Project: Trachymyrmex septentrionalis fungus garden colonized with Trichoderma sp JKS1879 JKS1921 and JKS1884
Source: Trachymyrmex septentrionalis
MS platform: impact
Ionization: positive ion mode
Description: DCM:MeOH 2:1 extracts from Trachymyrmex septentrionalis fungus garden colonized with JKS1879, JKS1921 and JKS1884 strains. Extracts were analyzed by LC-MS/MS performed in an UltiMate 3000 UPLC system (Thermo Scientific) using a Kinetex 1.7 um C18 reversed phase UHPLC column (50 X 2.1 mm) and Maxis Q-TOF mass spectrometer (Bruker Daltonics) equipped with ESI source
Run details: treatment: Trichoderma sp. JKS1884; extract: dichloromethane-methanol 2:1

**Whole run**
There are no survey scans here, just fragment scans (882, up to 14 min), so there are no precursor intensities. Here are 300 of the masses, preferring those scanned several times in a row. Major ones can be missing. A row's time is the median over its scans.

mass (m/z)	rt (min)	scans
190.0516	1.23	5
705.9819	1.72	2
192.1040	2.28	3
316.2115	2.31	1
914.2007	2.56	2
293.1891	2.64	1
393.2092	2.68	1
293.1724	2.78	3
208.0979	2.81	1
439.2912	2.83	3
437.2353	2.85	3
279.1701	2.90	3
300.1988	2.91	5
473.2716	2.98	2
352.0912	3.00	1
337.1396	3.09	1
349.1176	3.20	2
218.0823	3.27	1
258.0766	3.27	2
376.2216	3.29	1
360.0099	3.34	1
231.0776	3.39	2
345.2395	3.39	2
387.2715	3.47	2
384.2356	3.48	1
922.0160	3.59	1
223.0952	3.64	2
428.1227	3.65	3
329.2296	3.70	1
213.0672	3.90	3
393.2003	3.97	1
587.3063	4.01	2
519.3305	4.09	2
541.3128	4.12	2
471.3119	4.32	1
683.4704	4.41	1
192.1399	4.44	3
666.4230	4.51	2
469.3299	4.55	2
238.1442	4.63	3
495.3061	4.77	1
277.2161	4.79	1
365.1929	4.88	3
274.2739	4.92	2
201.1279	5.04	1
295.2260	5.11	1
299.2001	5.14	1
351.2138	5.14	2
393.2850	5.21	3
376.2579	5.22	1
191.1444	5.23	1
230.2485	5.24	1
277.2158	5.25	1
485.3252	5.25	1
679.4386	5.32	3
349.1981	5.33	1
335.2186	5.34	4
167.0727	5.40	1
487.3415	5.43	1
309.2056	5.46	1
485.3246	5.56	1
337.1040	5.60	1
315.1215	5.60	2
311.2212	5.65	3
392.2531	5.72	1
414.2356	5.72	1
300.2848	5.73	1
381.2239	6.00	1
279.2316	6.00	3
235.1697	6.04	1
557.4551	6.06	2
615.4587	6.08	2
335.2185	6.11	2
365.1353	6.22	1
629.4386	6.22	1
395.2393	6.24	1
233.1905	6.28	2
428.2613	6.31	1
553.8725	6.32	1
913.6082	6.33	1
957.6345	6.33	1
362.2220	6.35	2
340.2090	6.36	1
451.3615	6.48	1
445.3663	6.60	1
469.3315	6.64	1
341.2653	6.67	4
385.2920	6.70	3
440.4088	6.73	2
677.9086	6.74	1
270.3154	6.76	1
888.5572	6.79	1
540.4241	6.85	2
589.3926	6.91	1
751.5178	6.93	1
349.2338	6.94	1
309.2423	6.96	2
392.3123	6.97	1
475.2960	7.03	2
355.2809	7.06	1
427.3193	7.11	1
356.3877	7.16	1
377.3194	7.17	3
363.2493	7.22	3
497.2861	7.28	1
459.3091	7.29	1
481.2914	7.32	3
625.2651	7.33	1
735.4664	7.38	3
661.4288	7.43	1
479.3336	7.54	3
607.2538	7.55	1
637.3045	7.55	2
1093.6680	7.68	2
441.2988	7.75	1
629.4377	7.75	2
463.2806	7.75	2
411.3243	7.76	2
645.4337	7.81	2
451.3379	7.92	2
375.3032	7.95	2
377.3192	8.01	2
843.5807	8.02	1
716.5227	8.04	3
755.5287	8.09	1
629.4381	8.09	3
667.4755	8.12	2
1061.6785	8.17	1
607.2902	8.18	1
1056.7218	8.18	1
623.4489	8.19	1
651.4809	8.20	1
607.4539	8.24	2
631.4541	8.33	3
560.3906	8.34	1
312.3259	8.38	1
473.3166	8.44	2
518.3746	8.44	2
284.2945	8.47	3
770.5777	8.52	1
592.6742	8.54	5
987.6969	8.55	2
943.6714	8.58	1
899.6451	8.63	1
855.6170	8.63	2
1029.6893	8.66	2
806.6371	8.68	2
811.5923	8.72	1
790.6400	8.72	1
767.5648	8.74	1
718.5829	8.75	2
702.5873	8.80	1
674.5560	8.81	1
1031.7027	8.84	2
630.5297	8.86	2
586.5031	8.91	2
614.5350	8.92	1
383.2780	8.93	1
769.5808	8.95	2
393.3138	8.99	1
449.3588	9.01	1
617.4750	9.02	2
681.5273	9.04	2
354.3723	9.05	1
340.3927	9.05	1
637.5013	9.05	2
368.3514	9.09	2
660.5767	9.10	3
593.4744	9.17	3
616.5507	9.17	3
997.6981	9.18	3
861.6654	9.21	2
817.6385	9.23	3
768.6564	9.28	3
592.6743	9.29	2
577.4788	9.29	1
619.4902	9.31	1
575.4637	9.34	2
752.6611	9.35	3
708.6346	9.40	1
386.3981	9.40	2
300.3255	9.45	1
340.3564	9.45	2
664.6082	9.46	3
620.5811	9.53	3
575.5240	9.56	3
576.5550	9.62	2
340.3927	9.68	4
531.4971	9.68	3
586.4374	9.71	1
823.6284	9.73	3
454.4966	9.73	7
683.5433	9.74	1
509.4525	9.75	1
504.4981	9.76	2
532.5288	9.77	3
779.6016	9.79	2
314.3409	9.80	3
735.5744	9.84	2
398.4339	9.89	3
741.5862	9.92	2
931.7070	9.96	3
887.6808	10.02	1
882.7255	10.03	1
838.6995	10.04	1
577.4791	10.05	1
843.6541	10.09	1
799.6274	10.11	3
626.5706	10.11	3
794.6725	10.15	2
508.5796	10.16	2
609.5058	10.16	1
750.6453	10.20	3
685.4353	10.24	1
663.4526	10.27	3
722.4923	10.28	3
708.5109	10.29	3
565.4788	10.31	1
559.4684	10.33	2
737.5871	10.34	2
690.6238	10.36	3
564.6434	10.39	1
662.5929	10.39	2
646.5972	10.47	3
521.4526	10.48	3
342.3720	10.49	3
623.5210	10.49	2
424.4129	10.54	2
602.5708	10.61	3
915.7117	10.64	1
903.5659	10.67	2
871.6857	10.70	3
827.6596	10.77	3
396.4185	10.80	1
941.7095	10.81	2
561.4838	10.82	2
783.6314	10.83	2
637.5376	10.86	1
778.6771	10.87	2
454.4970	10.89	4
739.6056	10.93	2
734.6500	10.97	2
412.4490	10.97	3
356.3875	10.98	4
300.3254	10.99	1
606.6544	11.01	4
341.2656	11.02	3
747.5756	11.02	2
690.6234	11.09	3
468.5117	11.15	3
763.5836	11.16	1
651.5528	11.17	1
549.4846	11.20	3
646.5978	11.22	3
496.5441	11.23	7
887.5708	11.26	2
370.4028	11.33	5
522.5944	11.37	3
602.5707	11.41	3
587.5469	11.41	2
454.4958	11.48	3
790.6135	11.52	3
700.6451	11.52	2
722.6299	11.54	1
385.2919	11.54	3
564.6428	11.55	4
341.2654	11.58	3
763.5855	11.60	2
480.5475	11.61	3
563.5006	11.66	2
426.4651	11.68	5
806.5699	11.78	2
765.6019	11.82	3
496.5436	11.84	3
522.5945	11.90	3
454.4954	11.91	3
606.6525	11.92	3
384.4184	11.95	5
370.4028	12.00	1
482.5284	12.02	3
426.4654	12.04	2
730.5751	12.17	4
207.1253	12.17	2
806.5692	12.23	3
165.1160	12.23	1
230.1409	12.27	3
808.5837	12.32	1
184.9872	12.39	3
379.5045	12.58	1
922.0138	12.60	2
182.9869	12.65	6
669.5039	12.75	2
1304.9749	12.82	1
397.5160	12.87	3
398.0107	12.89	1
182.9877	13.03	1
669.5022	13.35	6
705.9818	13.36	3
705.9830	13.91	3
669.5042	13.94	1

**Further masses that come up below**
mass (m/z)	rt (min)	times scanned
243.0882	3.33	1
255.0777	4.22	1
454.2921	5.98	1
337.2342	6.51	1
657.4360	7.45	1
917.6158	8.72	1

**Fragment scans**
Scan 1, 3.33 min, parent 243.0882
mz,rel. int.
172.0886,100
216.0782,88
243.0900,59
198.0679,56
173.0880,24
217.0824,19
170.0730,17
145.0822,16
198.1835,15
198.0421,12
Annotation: Likely lumichrome, Cc1cc2nc3[nH]c(=O)[nH]c(=O)c3nc2cc1C (C12H10N4O2, [M+H]+). Confidence 0.84. Likely class: Pteridines and derivatives.
Candidates for C12H10N4O2 [M+H]+, with the chance of each: lumichrome, Cc1cc2nc3[nH]c(=O)[nH]c(=O)c3nc2cc1C, p=0.84; other, p=0.16
Assigned peaks: 243.0900: precursor; 216.0782: C11H10N3O2+ (loss of HCN); 198.0679: C11H8N3O+ (loss of CH3NO); 198.0421: C11H6N2O2+•; 172.0886: C10H10N3+ (loss of C2HNO2); 170.0730: C10H8N3+ (loss of C2H3NO2)

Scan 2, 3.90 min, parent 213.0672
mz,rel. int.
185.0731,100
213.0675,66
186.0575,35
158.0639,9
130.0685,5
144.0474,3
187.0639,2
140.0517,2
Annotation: C12H8N2O2, seen as [M+H]+. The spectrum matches 2-Amino-3H-phenoxazin-3-one, Nc1cc2nc3ccccc3oc-2cc1=O (MSI level 2).
Assigned peaks: 213.0675: precursor; 186.0575: C11H8NO2+ (loss of HCN); 185.0731: C11H9N2O+ (loss of CO)

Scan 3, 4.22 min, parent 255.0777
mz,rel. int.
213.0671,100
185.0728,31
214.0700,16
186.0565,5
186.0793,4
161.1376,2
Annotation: [M+H]+ of C14H10N2O3; best candidate, uncertain: N-Acetylquestiomycin A, CC(=O)Nc1cc2nc3ccccc3oc-2cc1=O. Confidence 0.50.
Candidates for C14H10N2O3 [M+H]+, with the chance of each: N-Acetylquestiomycin A, CC(=O)Nc1cc2nc3ccccc3oc-2cc1=O, p=0.50; other, p=0.50
Assigned peaks: 213.0671: C12H9N2O2+ (loss of C2H2O); 186.0565: C11H8NO2+ (loss of C3H3NO); 185.0728: C11H9N2O+ (loss of C3H2O2)

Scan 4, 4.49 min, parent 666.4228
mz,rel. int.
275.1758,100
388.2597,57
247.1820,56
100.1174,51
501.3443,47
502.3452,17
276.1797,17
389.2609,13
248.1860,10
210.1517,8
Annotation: Likely formula C37H55N5O6 ([M+H]+, ion C37H56N5O6+). Confidence 0.81.
Assigned peaks: 501.3443: C28H45N4O4+; 275.1758: C16H23N2O2+; 247.1820: C15H23N2O+; 210.1517: C12H20NO2+

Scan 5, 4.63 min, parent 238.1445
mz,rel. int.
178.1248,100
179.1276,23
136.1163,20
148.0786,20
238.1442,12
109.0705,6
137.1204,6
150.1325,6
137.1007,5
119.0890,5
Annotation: Likely formula C13H19NO3 ([M+H]+, ion C13H20NO3+). This scan alone may not settle the call. Confidence 0.83.
Assigned peaks: 238.1442: precursor; 178.1248: C11H16NO+ (loss of C2H4O2)

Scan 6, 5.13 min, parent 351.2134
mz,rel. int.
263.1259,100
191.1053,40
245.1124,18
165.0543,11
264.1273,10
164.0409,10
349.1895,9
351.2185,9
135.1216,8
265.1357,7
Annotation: Tentatively the lipid FA 18:2;O3 (C18H32O5, [M+Na]+). This scan alone may not settle the call. Confidence 0.63.
Assigned peaks: 351.2185: precursor; 263.1259: C13H20NaO4+ (loss of C5H12O); 191.1053: C10H16NaO2+

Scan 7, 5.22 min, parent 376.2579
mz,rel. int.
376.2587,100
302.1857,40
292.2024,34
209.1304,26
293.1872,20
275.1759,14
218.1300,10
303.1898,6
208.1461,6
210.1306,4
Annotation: Likely CC(C)(C)C(=O)Nc1cc(NC(=O)C(C)(C)C)cc(NC(=O)C(C)(C)C)c1 (C21H33N3O3, [M+H]+). Confidence 0.71. Likely class: Benzene and substituted derivatives.
Candidates for C21H33N3O3 [M+H]+, with the chance of each: CC(C)(C)C(=O)Nc1cc(NC(=O)C(C)(C)C)cc(NC(=O)C(C)(C)C)c1, p=0.71; other, p=0.29
Assigned peaks: 376.2587: precursor; 302.1857: C17H24N3O2+ (loss of C4H10O); 293.1872: C16H25N2O3+ (loss of C5H9N); 292.2024: C16H26N3O2+ (piece *Nc1cc(NC(=O)C(C)(C)C)cc(NC(=O)C(C)(C)C)c1); 275.1759: C16H23N2O2+ (piece *c1cc(NC(=O)C(C)(C)C)cc(NC(=O)C(C)(C)C)c1); 218.1300: C12H16N3O+; 209.1304: C11H17N2O2+; 208.1461: C11H18N3O+

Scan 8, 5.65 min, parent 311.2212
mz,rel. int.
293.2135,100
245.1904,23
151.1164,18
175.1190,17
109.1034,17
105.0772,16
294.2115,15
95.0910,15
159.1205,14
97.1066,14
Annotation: Likely formula C18H30O4 ([M+H]+, ion C18H31O4+). Some main peaks are unassigned, so the spectrum may be mixed.

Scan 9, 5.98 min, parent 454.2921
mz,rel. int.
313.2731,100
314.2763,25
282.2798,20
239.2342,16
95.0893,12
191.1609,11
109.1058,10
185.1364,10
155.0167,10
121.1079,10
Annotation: [M+H]+ of LPE 16:0, C21H44NO7P (rule-based lipid annotation).
Assigned peaks: 313.2731: C19H37O3+; 282.2798: C18H36NO+

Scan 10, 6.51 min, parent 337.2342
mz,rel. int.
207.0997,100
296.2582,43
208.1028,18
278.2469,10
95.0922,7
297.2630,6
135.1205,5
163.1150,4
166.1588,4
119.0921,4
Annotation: [M+Na]+ of C18H34O4; best candidate, uncertain: Dibutyl sebacate, CCCCOC(=O)CCCCCCCCC(=O)OCCCC. This scan alone may not settle the call. Confidence 0.54.
Candidates for C18H34O4 [M+Na]+, with the chance of each: Dibutyl sebacate, CCCCOC(=O)CCCCCCCCC(=O)OCCCC, p=0.54; other, p=0.46
Assigned peaks: 207.0997: C10H16NaO3+

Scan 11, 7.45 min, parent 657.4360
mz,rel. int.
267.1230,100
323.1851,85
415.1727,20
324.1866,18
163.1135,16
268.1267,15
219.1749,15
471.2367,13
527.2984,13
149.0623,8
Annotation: [M+H]+ of C39H60O8; best candidate, uncertain: CC(C)(C)c1cc(CCC(=O)OCC(CO)(CO)COC(=O)CCc2cc(C(C)(C)C)c(O)c(C(C)(C)C)c2)cc(C(C)(C)C)c1O. Confidence 0.65.
Candidates for C39H60O8 [M+H]+, with the chance of each: CC(C)(C)c1cc(CCC(=O)OCC(CO)(CO)COC(=O)CCc2cc(C(C)(C)C)c(O)c(C(C)(C)C)c2)cc(C(C)(C)C)c1O, p=0.65; CC(C)(C)c1cc(CCC(=O)OCC(C)(COC(=O)CCc2cc(C(C)(C)C)c(O)c(C(C)(C)C)c2)C(O)O)cc(C(C)(C)C)c1O, p=0.07; other, p=0.28
Assigned peaks: 471.2367: C27H35O7+; 323.1851: C18H27O5+; 267.1230: C14H19O5+; 219.1749: C15H23O+; 163.1135: C11H15O+

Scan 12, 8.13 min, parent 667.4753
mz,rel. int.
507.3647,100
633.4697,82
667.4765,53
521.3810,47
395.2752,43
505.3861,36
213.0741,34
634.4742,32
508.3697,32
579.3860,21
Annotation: Likely formula C36H68O9 ([M+Na]+, ion C36H68NaO9+). Confidence 0.75.
Assigned peaks: 667.4765: precursor; 579.3860: C31H56NaO8+ (loss of C5H12O); 521.3810: C29H54NaO6+; 507.3647: C28H52NaO6+; 505.3861: C29H54NaO5+; 213.0741: C8H14NaO5+

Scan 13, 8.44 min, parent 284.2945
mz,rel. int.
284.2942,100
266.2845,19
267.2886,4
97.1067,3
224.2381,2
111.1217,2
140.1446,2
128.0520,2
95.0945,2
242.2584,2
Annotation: Likely formula C18H37NO ([M+H]+, ion C18H38NO+). Confidence 0.94.
Assigned peaks: 284.2942: precursor; 266.2845: C18H36N+ (loss of H2O); 224.2381: C15H30N+ (loss of C3H8O); 140.1446: C9H18N+

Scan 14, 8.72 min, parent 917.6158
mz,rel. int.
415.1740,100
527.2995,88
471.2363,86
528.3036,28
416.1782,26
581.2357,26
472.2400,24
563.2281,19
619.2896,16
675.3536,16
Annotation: [M+H]+ of C56H84O10; best candidate, uncertain: CC(C)(C)c1cc(CCC(=O)OCC(CO)(COC(=O)CCc2cc(C(C)(C)C)c(O)c(C(C)(C)C)c2)COC(=O)CCc2cc(C(C)(C)C)c(O)c(C(C)(C)C)c2)cc(C(C)(C)C)c1O. This scan alone may not settle the call. Confidence 0.68.
Candidates for C56H84O10 [M+H]+, with the chance of each: CC(C)(C)c1cc(CCC(=O)OCC(CO)(COC(=O)CCc2cc(C(C)(C)C)c(O)c(C(C)(C)C)c2)COC(=O)CCc2cc(C(C)(C)C)c(O)c(C(C)(C)C)c2)cc(C(C)(C)C)c1O, p=0.68; other, p=0.32
Assigned peaks: 675.3536: C40H51O9+; 619.2896: C36H43O9+; 563.2281: C32H35O9+; 527.2995: C31H43O7+; 471.2363: C34H31O2+; 415.1740: C30H23O2+

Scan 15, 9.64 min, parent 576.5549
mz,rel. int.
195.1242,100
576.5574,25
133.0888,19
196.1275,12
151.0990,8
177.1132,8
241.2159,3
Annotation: Likely formula C34H70O5 ([M+NH4]+, ion C34H74NO5+). Confidence 0.80.
Candidates for C34H70O5 [M+NH4]+, with the chance of each: CCCCCCCCCCCCCCCCCCCCCCCCCCOCCOCCOCCOCCO (in silico), p=0.15; CCCCCCCCCCCCCOCCOCCOCCOCCOCCCCCCCCCCCCC, p=0.05; other, p=0.80
Assigned peaks: 576.5574: precursor; 195.1242: C8H19O5+

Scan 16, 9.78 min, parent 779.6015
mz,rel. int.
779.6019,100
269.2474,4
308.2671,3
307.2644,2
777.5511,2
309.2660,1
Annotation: Tentatively the lipid SM 38:2;O2 (C43H85N2O6P, [M+Na]+). This scan alone may not settle the call. Confidence 0.69.
Assigned peaks: 779.6019: precursor; 269.2474: C17H33O2+

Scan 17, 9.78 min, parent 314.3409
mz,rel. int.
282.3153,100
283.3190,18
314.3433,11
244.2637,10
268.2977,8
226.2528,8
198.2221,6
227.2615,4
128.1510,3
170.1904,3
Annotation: Likely formula C20H43NO ([M+H]+, ion C20H44NO+). Confidence 0.92.
Assigned peaks: 314.3433: precursor; 282.3153: C19H40N+ (loss of CH4O); 244.2637: C15H34NO+ (loss of C5H10); 226.2528: C15H32N+ (loss of C5H12O); 198.2221: C13H28N+

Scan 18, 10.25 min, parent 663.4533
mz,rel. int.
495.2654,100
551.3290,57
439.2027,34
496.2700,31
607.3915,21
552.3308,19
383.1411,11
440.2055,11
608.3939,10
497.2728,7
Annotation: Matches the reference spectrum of Tris(2,4-di-tert-butylphenyl)phosphate. Formula C42H63O4P, ion [M+H]+, structure CC(C)(C)c1ccc(OP(=O)(Oc2ccc(C(C)(C)C)cc2C(C)(C)C)Oc2ccc(C(C)(C)C)cc2C(C)(C)C)c(C(C)(C)C)c1.
Assigned peaks: 607.3915: C38H56O4P+ (loss of C4H8); 551.3290: C34H48O4P+; 495.2654: C30H40O4P+; 439.2027: C26H32O4P+; 383.1411: C22H24O4P+

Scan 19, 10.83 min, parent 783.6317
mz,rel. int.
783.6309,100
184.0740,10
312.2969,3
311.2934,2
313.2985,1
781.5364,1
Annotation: [M+H]+ of SM 40:3;O2, C45H87N2O6P (rule-based lipid annotation).
Assigned peaks: 184.0740: C5H15NO4P+

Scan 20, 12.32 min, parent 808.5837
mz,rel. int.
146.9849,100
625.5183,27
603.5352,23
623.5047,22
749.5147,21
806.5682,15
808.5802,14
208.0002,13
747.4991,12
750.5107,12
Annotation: Likely the lipid PC 38:5 (C46H82NO8P, [M+H]+). Confidence 0.75.
Assigned peaks: 808.5802: precursor; 750.5107: C42H73NO8P+ (loss of C4H10); 749.5147: C43H74O8P+ (loss of C3H9N); 603.5352: C39H71O4+; 208.0002: C5H7NO6P+; 146.9849: C4H4O4P+

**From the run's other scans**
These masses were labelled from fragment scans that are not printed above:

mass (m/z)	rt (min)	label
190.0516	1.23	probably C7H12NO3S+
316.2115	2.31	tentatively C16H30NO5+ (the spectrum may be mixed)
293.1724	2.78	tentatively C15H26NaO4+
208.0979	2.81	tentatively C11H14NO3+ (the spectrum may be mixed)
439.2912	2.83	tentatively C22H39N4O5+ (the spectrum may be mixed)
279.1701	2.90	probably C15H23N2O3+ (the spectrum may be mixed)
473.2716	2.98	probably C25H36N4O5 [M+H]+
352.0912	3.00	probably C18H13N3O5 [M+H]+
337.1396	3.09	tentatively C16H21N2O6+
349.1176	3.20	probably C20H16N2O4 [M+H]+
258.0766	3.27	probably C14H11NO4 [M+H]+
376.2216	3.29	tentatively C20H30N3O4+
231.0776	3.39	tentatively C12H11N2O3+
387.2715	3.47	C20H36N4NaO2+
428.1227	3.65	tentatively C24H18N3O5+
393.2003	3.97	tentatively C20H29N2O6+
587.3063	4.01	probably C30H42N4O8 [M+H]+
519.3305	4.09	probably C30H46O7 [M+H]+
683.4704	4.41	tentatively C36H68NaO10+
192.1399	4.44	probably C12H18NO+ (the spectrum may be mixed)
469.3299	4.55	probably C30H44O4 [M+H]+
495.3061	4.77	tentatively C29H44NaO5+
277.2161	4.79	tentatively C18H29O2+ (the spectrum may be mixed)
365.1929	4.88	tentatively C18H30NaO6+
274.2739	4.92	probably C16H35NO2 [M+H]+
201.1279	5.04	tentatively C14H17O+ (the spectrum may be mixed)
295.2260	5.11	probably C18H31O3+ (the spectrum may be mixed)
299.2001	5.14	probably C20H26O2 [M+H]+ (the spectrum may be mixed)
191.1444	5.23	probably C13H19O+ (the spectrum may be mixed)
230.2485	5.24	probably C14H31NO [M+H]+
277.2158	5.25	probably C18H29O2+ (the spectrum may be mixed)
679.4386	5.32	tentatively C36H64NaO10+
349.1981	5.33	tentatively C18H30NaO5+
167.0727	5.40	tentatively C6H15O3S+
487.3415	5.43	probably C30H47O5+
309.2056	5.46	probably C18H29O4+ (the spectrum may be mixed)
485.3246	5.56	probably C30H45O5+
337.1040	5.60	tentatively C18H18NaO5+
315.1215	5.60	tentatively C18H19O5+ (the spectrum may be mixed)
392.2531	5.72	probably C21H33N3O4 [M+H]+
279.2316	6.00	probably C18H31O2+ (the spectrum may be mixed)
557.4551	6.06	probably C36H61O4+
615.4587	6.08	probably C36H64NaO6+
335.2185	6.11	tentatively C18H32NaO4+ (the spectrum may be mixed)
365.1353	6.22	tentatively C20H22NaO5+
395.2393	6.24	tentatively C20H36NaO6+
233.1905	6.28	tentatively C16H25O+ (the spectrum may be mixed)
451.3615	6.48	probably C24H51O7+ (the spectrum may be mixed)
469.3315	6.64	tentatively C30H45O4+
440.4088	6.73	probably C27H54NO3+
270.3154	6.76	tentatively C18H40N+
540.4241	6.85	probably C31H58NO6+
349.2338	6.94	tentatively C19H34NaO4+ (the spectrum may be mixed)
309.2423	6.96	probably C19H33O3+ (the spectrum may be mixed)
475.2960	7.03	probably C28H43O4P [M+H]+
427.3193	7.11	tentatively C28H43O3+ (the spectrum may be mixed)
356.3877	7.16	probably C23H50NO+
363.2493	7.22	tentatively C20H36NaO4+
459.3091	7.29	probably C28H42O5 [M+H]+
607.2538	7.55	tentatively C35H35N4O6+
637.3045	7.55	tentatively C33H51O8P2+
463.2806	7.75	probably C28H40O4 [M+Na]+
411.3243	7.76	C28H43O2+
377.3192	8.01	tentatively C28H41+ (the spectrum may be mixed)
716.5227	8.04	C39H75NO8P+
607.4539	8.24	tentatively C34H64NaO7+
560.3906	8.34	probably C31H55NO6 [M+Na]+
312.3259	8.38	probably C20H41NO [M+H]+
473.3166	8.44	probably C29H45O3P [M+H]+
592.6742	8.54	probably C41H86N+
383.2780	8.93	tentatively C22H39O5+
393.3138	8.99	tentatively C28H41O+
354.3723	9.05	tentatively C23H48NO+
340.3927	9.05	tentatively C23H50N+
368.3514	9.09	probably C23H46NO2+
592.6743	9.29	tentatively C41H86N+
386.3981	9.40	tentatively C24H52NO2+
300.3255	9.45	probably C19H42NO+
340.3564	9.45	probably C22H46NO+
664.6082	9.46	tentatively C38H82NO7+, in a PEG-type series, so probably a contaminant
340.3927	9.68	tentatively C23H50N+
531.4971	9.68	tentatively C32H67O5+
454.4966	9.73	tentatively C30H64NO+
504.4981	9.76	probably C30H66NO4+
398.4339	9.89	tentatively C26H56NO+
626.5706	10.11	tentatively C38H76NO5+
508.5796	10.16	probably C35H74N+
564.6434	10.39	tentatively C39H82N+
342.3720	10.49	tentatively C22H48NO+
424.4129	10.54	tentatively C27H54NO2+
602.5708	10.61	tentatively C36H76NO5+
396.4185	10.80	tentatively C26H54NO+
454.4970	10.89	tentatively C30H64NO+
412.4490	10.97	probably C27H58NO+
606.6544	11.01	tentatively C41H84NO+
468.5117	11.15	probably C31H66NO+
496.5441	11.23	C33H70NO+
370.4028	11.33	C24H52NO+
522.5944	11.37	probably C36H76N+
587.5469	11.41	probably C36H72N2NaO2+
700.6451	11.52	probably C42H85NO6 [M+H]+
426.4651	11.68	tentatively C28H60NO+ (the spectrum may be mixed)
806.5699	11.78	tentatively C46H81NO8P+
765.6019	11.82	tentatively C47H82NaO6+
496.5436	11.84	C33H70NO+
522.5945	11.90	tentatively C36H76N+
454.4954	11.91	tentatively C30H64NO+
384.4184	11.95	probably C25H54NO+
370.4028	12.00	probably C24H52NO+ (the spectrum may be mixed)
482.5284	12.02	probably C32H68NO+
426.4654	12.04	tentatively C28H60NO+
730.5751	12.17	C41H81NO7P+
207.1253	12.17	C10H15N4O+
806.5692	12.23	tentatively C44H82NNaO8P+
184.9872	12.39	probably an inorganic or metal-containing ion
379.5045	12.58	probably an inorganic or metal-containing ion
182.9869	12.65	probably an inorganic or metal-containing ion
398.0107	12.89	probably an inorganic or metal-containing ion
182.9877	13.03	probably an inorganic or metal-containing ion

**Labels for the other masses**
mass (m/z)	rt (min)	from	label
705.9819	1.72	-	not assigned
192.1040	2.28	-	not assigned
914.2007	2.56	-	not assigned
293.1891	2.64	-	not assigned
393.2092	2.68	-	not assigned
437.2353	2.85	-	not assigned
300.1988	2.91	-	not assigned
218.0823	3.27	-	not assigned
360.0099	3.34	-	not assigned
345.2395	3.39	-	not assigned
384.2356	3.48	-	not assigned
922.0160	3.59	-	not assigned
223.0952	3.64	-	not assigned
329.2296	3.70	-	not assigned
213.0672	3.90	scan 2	putatively 2-Amino-3H-phenoxazin-3-one, C12H8N2O2 [M+H]+
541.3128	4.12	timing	probably [M+Na]+ of the molecule that gives 519.3305 (C30H46O7)
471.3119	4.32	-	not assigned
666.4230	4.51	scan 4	probably C37H55N5O6 [M+H]+
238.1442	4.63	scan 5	probably C13H19NO3 [M+H]+
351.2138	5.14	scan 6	tentatively FA 18:2;O3, C18H32O5 [M+Na]+
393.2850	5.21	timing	probably [M+NH4]+ of the molecule that gives 376.2579 (C21H33N3O3), usually a lab contaminant
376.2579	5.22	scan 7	likely CC(C)(C)C(=O)Nc1cc(NC(=O)C(C)(C)C)cc(NC(=O)C(C)(C)C)c1, C21H33N3O3 [M+H]+, usually a lab contaminant
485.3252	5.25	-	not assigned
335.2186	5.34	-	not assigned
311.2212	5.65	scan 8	probably C18H30O4 [M+H]+ (the spectrum may be mixed)
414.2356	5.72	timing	probably [M+Na]+ of the molecule that gives 392.2531 (C21H33N3O4)
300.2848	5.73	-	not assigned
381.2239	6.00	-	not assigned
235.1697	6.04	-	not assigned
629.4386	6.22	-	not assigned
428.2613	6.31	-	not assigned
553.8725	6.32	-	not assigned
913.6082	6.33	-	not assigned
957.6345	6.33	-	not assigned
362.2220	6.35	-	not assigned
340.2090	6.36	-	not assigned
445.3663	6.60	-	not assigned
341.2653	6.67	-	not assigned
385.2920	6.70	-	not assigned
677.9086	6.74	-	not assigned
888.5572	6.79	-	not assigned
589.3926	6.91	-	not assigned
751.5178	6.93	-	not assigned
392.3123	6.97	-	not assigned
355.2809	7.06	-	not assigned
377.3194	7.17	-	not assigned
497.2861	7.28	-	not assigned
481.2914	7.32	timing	probably [M+Na]+ of the molecule that gives 459.3091 (C28H42O5)
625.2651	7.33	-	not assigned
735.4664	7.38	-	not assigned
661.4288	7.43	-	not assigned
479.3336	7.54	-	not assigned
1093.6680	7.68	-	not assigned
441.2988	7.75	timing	probably [M+H]+ of the molecule that gives 463.2806 (C28H40O4)
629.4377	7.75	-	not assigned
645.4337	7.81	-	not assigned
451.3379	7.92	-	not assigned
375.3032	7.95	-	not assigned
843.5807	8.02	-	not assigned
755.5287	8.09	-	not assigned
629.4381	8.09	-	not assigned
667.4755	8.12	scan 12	probably C36H68O9 [M+Na]+
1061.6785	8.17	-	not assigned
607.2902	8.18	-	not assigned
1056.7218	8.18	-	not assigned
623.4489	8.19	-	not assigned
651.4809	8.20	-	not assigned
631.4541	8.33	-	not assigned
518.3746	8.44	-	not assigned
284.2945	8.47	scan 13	probably C18H37NO [M+H]+
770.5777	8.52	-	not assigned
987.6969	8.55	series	likely an ethoxylated polymer, in a series 44.026 Da apart in neutral mass
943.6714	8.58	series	likely an ethoxylated polymer, in a series 44.026 Da apart in neutral mass
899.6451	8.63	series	likely an ethoxylated polymer, in a series 44.026 Da apart in neutral mass
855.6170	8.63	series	likely an ethoxylated polymer, in a series 44.026 Da apart in neutral mass
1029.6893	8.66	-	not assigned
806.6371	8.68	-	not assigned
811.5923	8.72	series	likely an ethoxylated polymer, in a series 44.026 Da apart in neutral mass
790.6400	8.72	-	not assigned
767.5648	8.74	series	likely an ethoxylated polymer, in a series 44.026 Da apart in neutral mass
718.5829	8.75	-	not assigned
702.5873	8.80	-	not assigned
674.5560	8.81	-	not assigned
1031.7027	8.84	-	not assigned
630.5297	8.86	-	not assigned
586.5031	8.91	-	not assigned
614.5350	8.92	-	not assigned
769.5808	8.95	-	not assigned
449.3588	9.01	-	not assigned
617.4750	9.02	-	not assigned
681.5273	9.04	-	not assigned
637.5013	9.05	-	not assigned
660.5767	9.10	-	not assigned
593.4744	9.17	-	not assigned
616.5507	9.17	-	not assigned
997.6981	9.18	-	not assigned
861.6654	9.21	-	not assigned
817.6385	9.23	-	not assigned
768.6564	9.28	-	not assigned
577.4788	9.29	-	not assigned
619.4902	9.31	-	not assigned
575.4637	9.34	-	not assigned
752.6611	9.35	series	likely an ethoxylated polymer, in a series 44.026 Da apart in neutral mass
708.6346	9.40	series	likely an ethoxylated polymer, in a series 44.026 Da apart in neutral mass
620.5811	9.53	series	likely an ethoxylated polymer, in a series 44.026 Da apart in neutral mass
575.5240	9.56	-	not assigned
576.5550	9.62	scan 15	probably C34H70O5 [M+NH4]+, in a PEG-type series, so probably a contaminant
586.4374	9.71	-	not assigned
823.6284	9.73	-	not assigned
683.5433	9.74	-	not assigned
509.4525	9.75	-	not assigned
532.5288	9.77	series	likely an ethoxylated polymer, in a series 44.026 Da apart in neutral mass
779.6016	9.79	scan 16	tentatively SM 38:2;O2, C43H85N2O6P [M+Na]+
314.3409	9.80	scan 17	probably C20H43NO [M+H]+
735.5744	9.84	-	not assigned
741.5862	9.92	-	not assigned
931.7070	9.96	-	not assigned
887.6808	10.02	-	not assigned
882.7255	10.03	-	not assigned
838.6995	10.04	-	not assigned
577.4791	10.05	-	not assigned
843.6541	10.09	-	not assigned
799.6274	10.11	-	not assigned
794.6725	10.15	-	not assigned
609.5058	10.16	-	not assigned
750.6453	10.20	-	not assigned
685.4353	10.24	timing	probably [M+Na]+ of the molecule that gives 663.4526 (putatively Tris(2,4-di-tert-butylphenyl)phosphate), usually a lab contaminant
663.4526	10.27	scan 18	putatively Tris(2,4-di-tert-butylphenyl)phosphate, C42H63O4P [M+H]+, usually a lab contaminant
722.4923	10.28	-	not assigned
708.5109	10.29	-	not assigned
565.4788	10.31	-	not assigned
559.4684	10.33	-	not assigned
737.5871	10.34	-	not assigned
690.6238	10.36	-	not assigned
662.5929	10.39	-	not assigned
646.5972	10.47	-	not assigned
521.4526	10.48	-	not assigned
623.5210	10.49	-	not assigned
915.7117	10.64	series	likely an ethoxylated polymer, in a series 44.026 Da apart in neutral mass
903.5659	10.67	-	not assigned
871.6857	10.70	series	likely an ethoxylated polymer, in a series 44.026 Da apart in neutral mass
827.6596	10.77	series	likely an ethoxylated polymer, in a series 44.026 Da apart in neutral mass
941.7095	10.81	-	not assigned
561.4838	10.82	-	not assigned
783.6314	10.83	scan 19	SM 40:3;O2, C45H87N2O6P [M+H]+
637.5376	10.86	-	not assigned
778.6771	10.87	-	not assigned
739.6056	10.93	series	likely an ethoxylated polymer, in a series 44.026 Da apart in neutral mass
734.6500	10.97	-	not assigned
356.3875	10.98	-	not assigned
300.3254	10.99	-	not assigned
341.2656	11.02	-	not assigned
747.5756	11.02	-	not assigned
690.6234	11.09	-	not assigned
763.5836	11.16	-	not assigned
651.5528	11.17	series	likely an ethoxylated polymer, in a series 44.026 Da apart in neutral mass
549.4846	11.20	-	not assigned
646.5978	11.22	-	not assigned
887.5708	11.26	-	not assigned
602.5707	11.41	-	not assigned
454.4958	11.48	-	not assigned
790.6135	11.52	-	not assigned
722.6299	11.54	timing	probably [M+Na]+ of the molecule that gives 700.6451 (C42H85NO6)
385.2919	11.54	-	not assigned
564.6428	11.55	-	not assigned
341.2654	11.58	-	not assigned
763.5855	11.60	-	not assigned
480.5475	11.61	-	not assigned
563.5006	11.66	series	likely an ethoxylated polymer, in a series 44.026 Da apart in neutral mass
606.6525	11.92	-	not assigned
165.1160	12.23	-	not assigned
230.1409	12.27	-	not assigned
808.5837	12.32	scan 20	likely PC 38:5, C46H82NO8P [M+H]+
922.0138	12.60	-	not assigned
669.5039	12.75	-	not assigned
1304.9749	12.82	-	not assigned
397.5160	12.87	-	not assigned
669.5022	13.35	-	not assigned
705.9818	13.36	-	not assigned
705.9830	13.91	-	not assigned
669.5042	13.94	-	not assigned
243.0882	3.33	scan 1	likely lumichrome, C12H10N4O2 [M+H]+
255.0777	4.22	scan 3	tentatively N-Acetylquestiomycin A, C14H10N2O3 [M+H]+
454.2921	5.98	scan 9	LPE 16:0, C21H44NO7P [M+H]+
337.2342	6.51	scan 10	tentatively Dibutyl sebacate, C18H34O4 [M+Na]+, usually a lab contaminant
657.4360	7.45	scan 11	tentatively CC(C)(C)c1cc(CCC(=O)OCC(CO)(CO)COC(=O)CCc2cc(C(C)(C)C)c(O)c(C(C)(C)C)c2)cc(C(C)(C)C)c1O, C39H60O8 [M+H]+, usually a lab contaminant
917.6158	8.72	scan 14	tentatively CC(C)(C)c1cc(CCC(=O)OCC(CO)(COC(=O)CCc2cc(C(C)(C)C)c(O)c(C(C)(C)C)c2)COC(=O)CCc2cc(C(C)(C)C)c(O)c(C(C)(C)C)c2)cc(C(C)(C)C)c1O, C56H84O10 [M+H]+, usually a lab contaminant

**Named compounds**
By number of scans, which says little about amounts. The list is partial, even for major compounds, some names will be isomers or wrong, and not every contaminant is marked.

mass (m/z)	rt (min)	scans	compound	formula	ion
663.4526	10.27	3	putatively Tris(2,4-di-tert-butylphenyl)phosphate, usually a lab contaminant	C42H63O4P	[M+H]+
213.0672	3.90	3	putatively 2-Amino-3H-phenoxazin-3-one	C12H8N2O2	[M+H]+
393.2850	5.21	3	likely CC(C)(C)C(=O)Nc1cc(NC(=O)C(C)(C)C)cc(NC(=O)C(C)(C)C)c1, usually a lab contaminant	C21H33N3O3	probably [M+NH4]+
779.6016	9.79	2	tentatively SM 38:2;O2	C43H85N2O6P	[M+Na]+
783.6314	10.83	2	SM 40:3;O2	C45H87N2O6P	[M+H]+
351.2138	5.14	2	tentatively FA 18:2;O3	C18H32O5	[M+Na]+
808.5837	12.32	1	likely PC 38:5	C46H82NO8P	[M+H]+
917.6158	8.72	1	tentatively CC(C)(C)c1cc(CCC(=O)OCC(CO)(COC(=O)CCc2cc(C(C)(C)C)c(O)c(C(C)(C)C)c2)COC(=O)CCc2cc(C(C)(C)C)c(O)c(C(C)(C)C)c2)cc(C(C)(C)C)c1O, usually a lab contaminant	C56H84O10	[M+H]+
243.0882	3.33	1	likely lumichrome	C12H10N4O2	[M+H]+
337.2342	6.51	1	tentatively Dibutyl sebacate, usually a lab contaminant	C18H34O4	[M+Na]+
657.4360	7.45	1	tentatively CC(C)(C)c1cc(CCC(=O)OCC(CO)(CO)COC(=O)CCc2cc(C(C)(C)C)c(O)c(C(C)(C)C)c2)cc(C(C)(C)C)c1O, usually a lab contaminant	C39H60O8	[M+H]+
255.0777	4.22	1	tentatively N-Acetylquestiomycin A	C14H10N2O3	[M+H]+
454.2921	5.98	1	LPE 16:0	C21H44NO7P	[M+H]+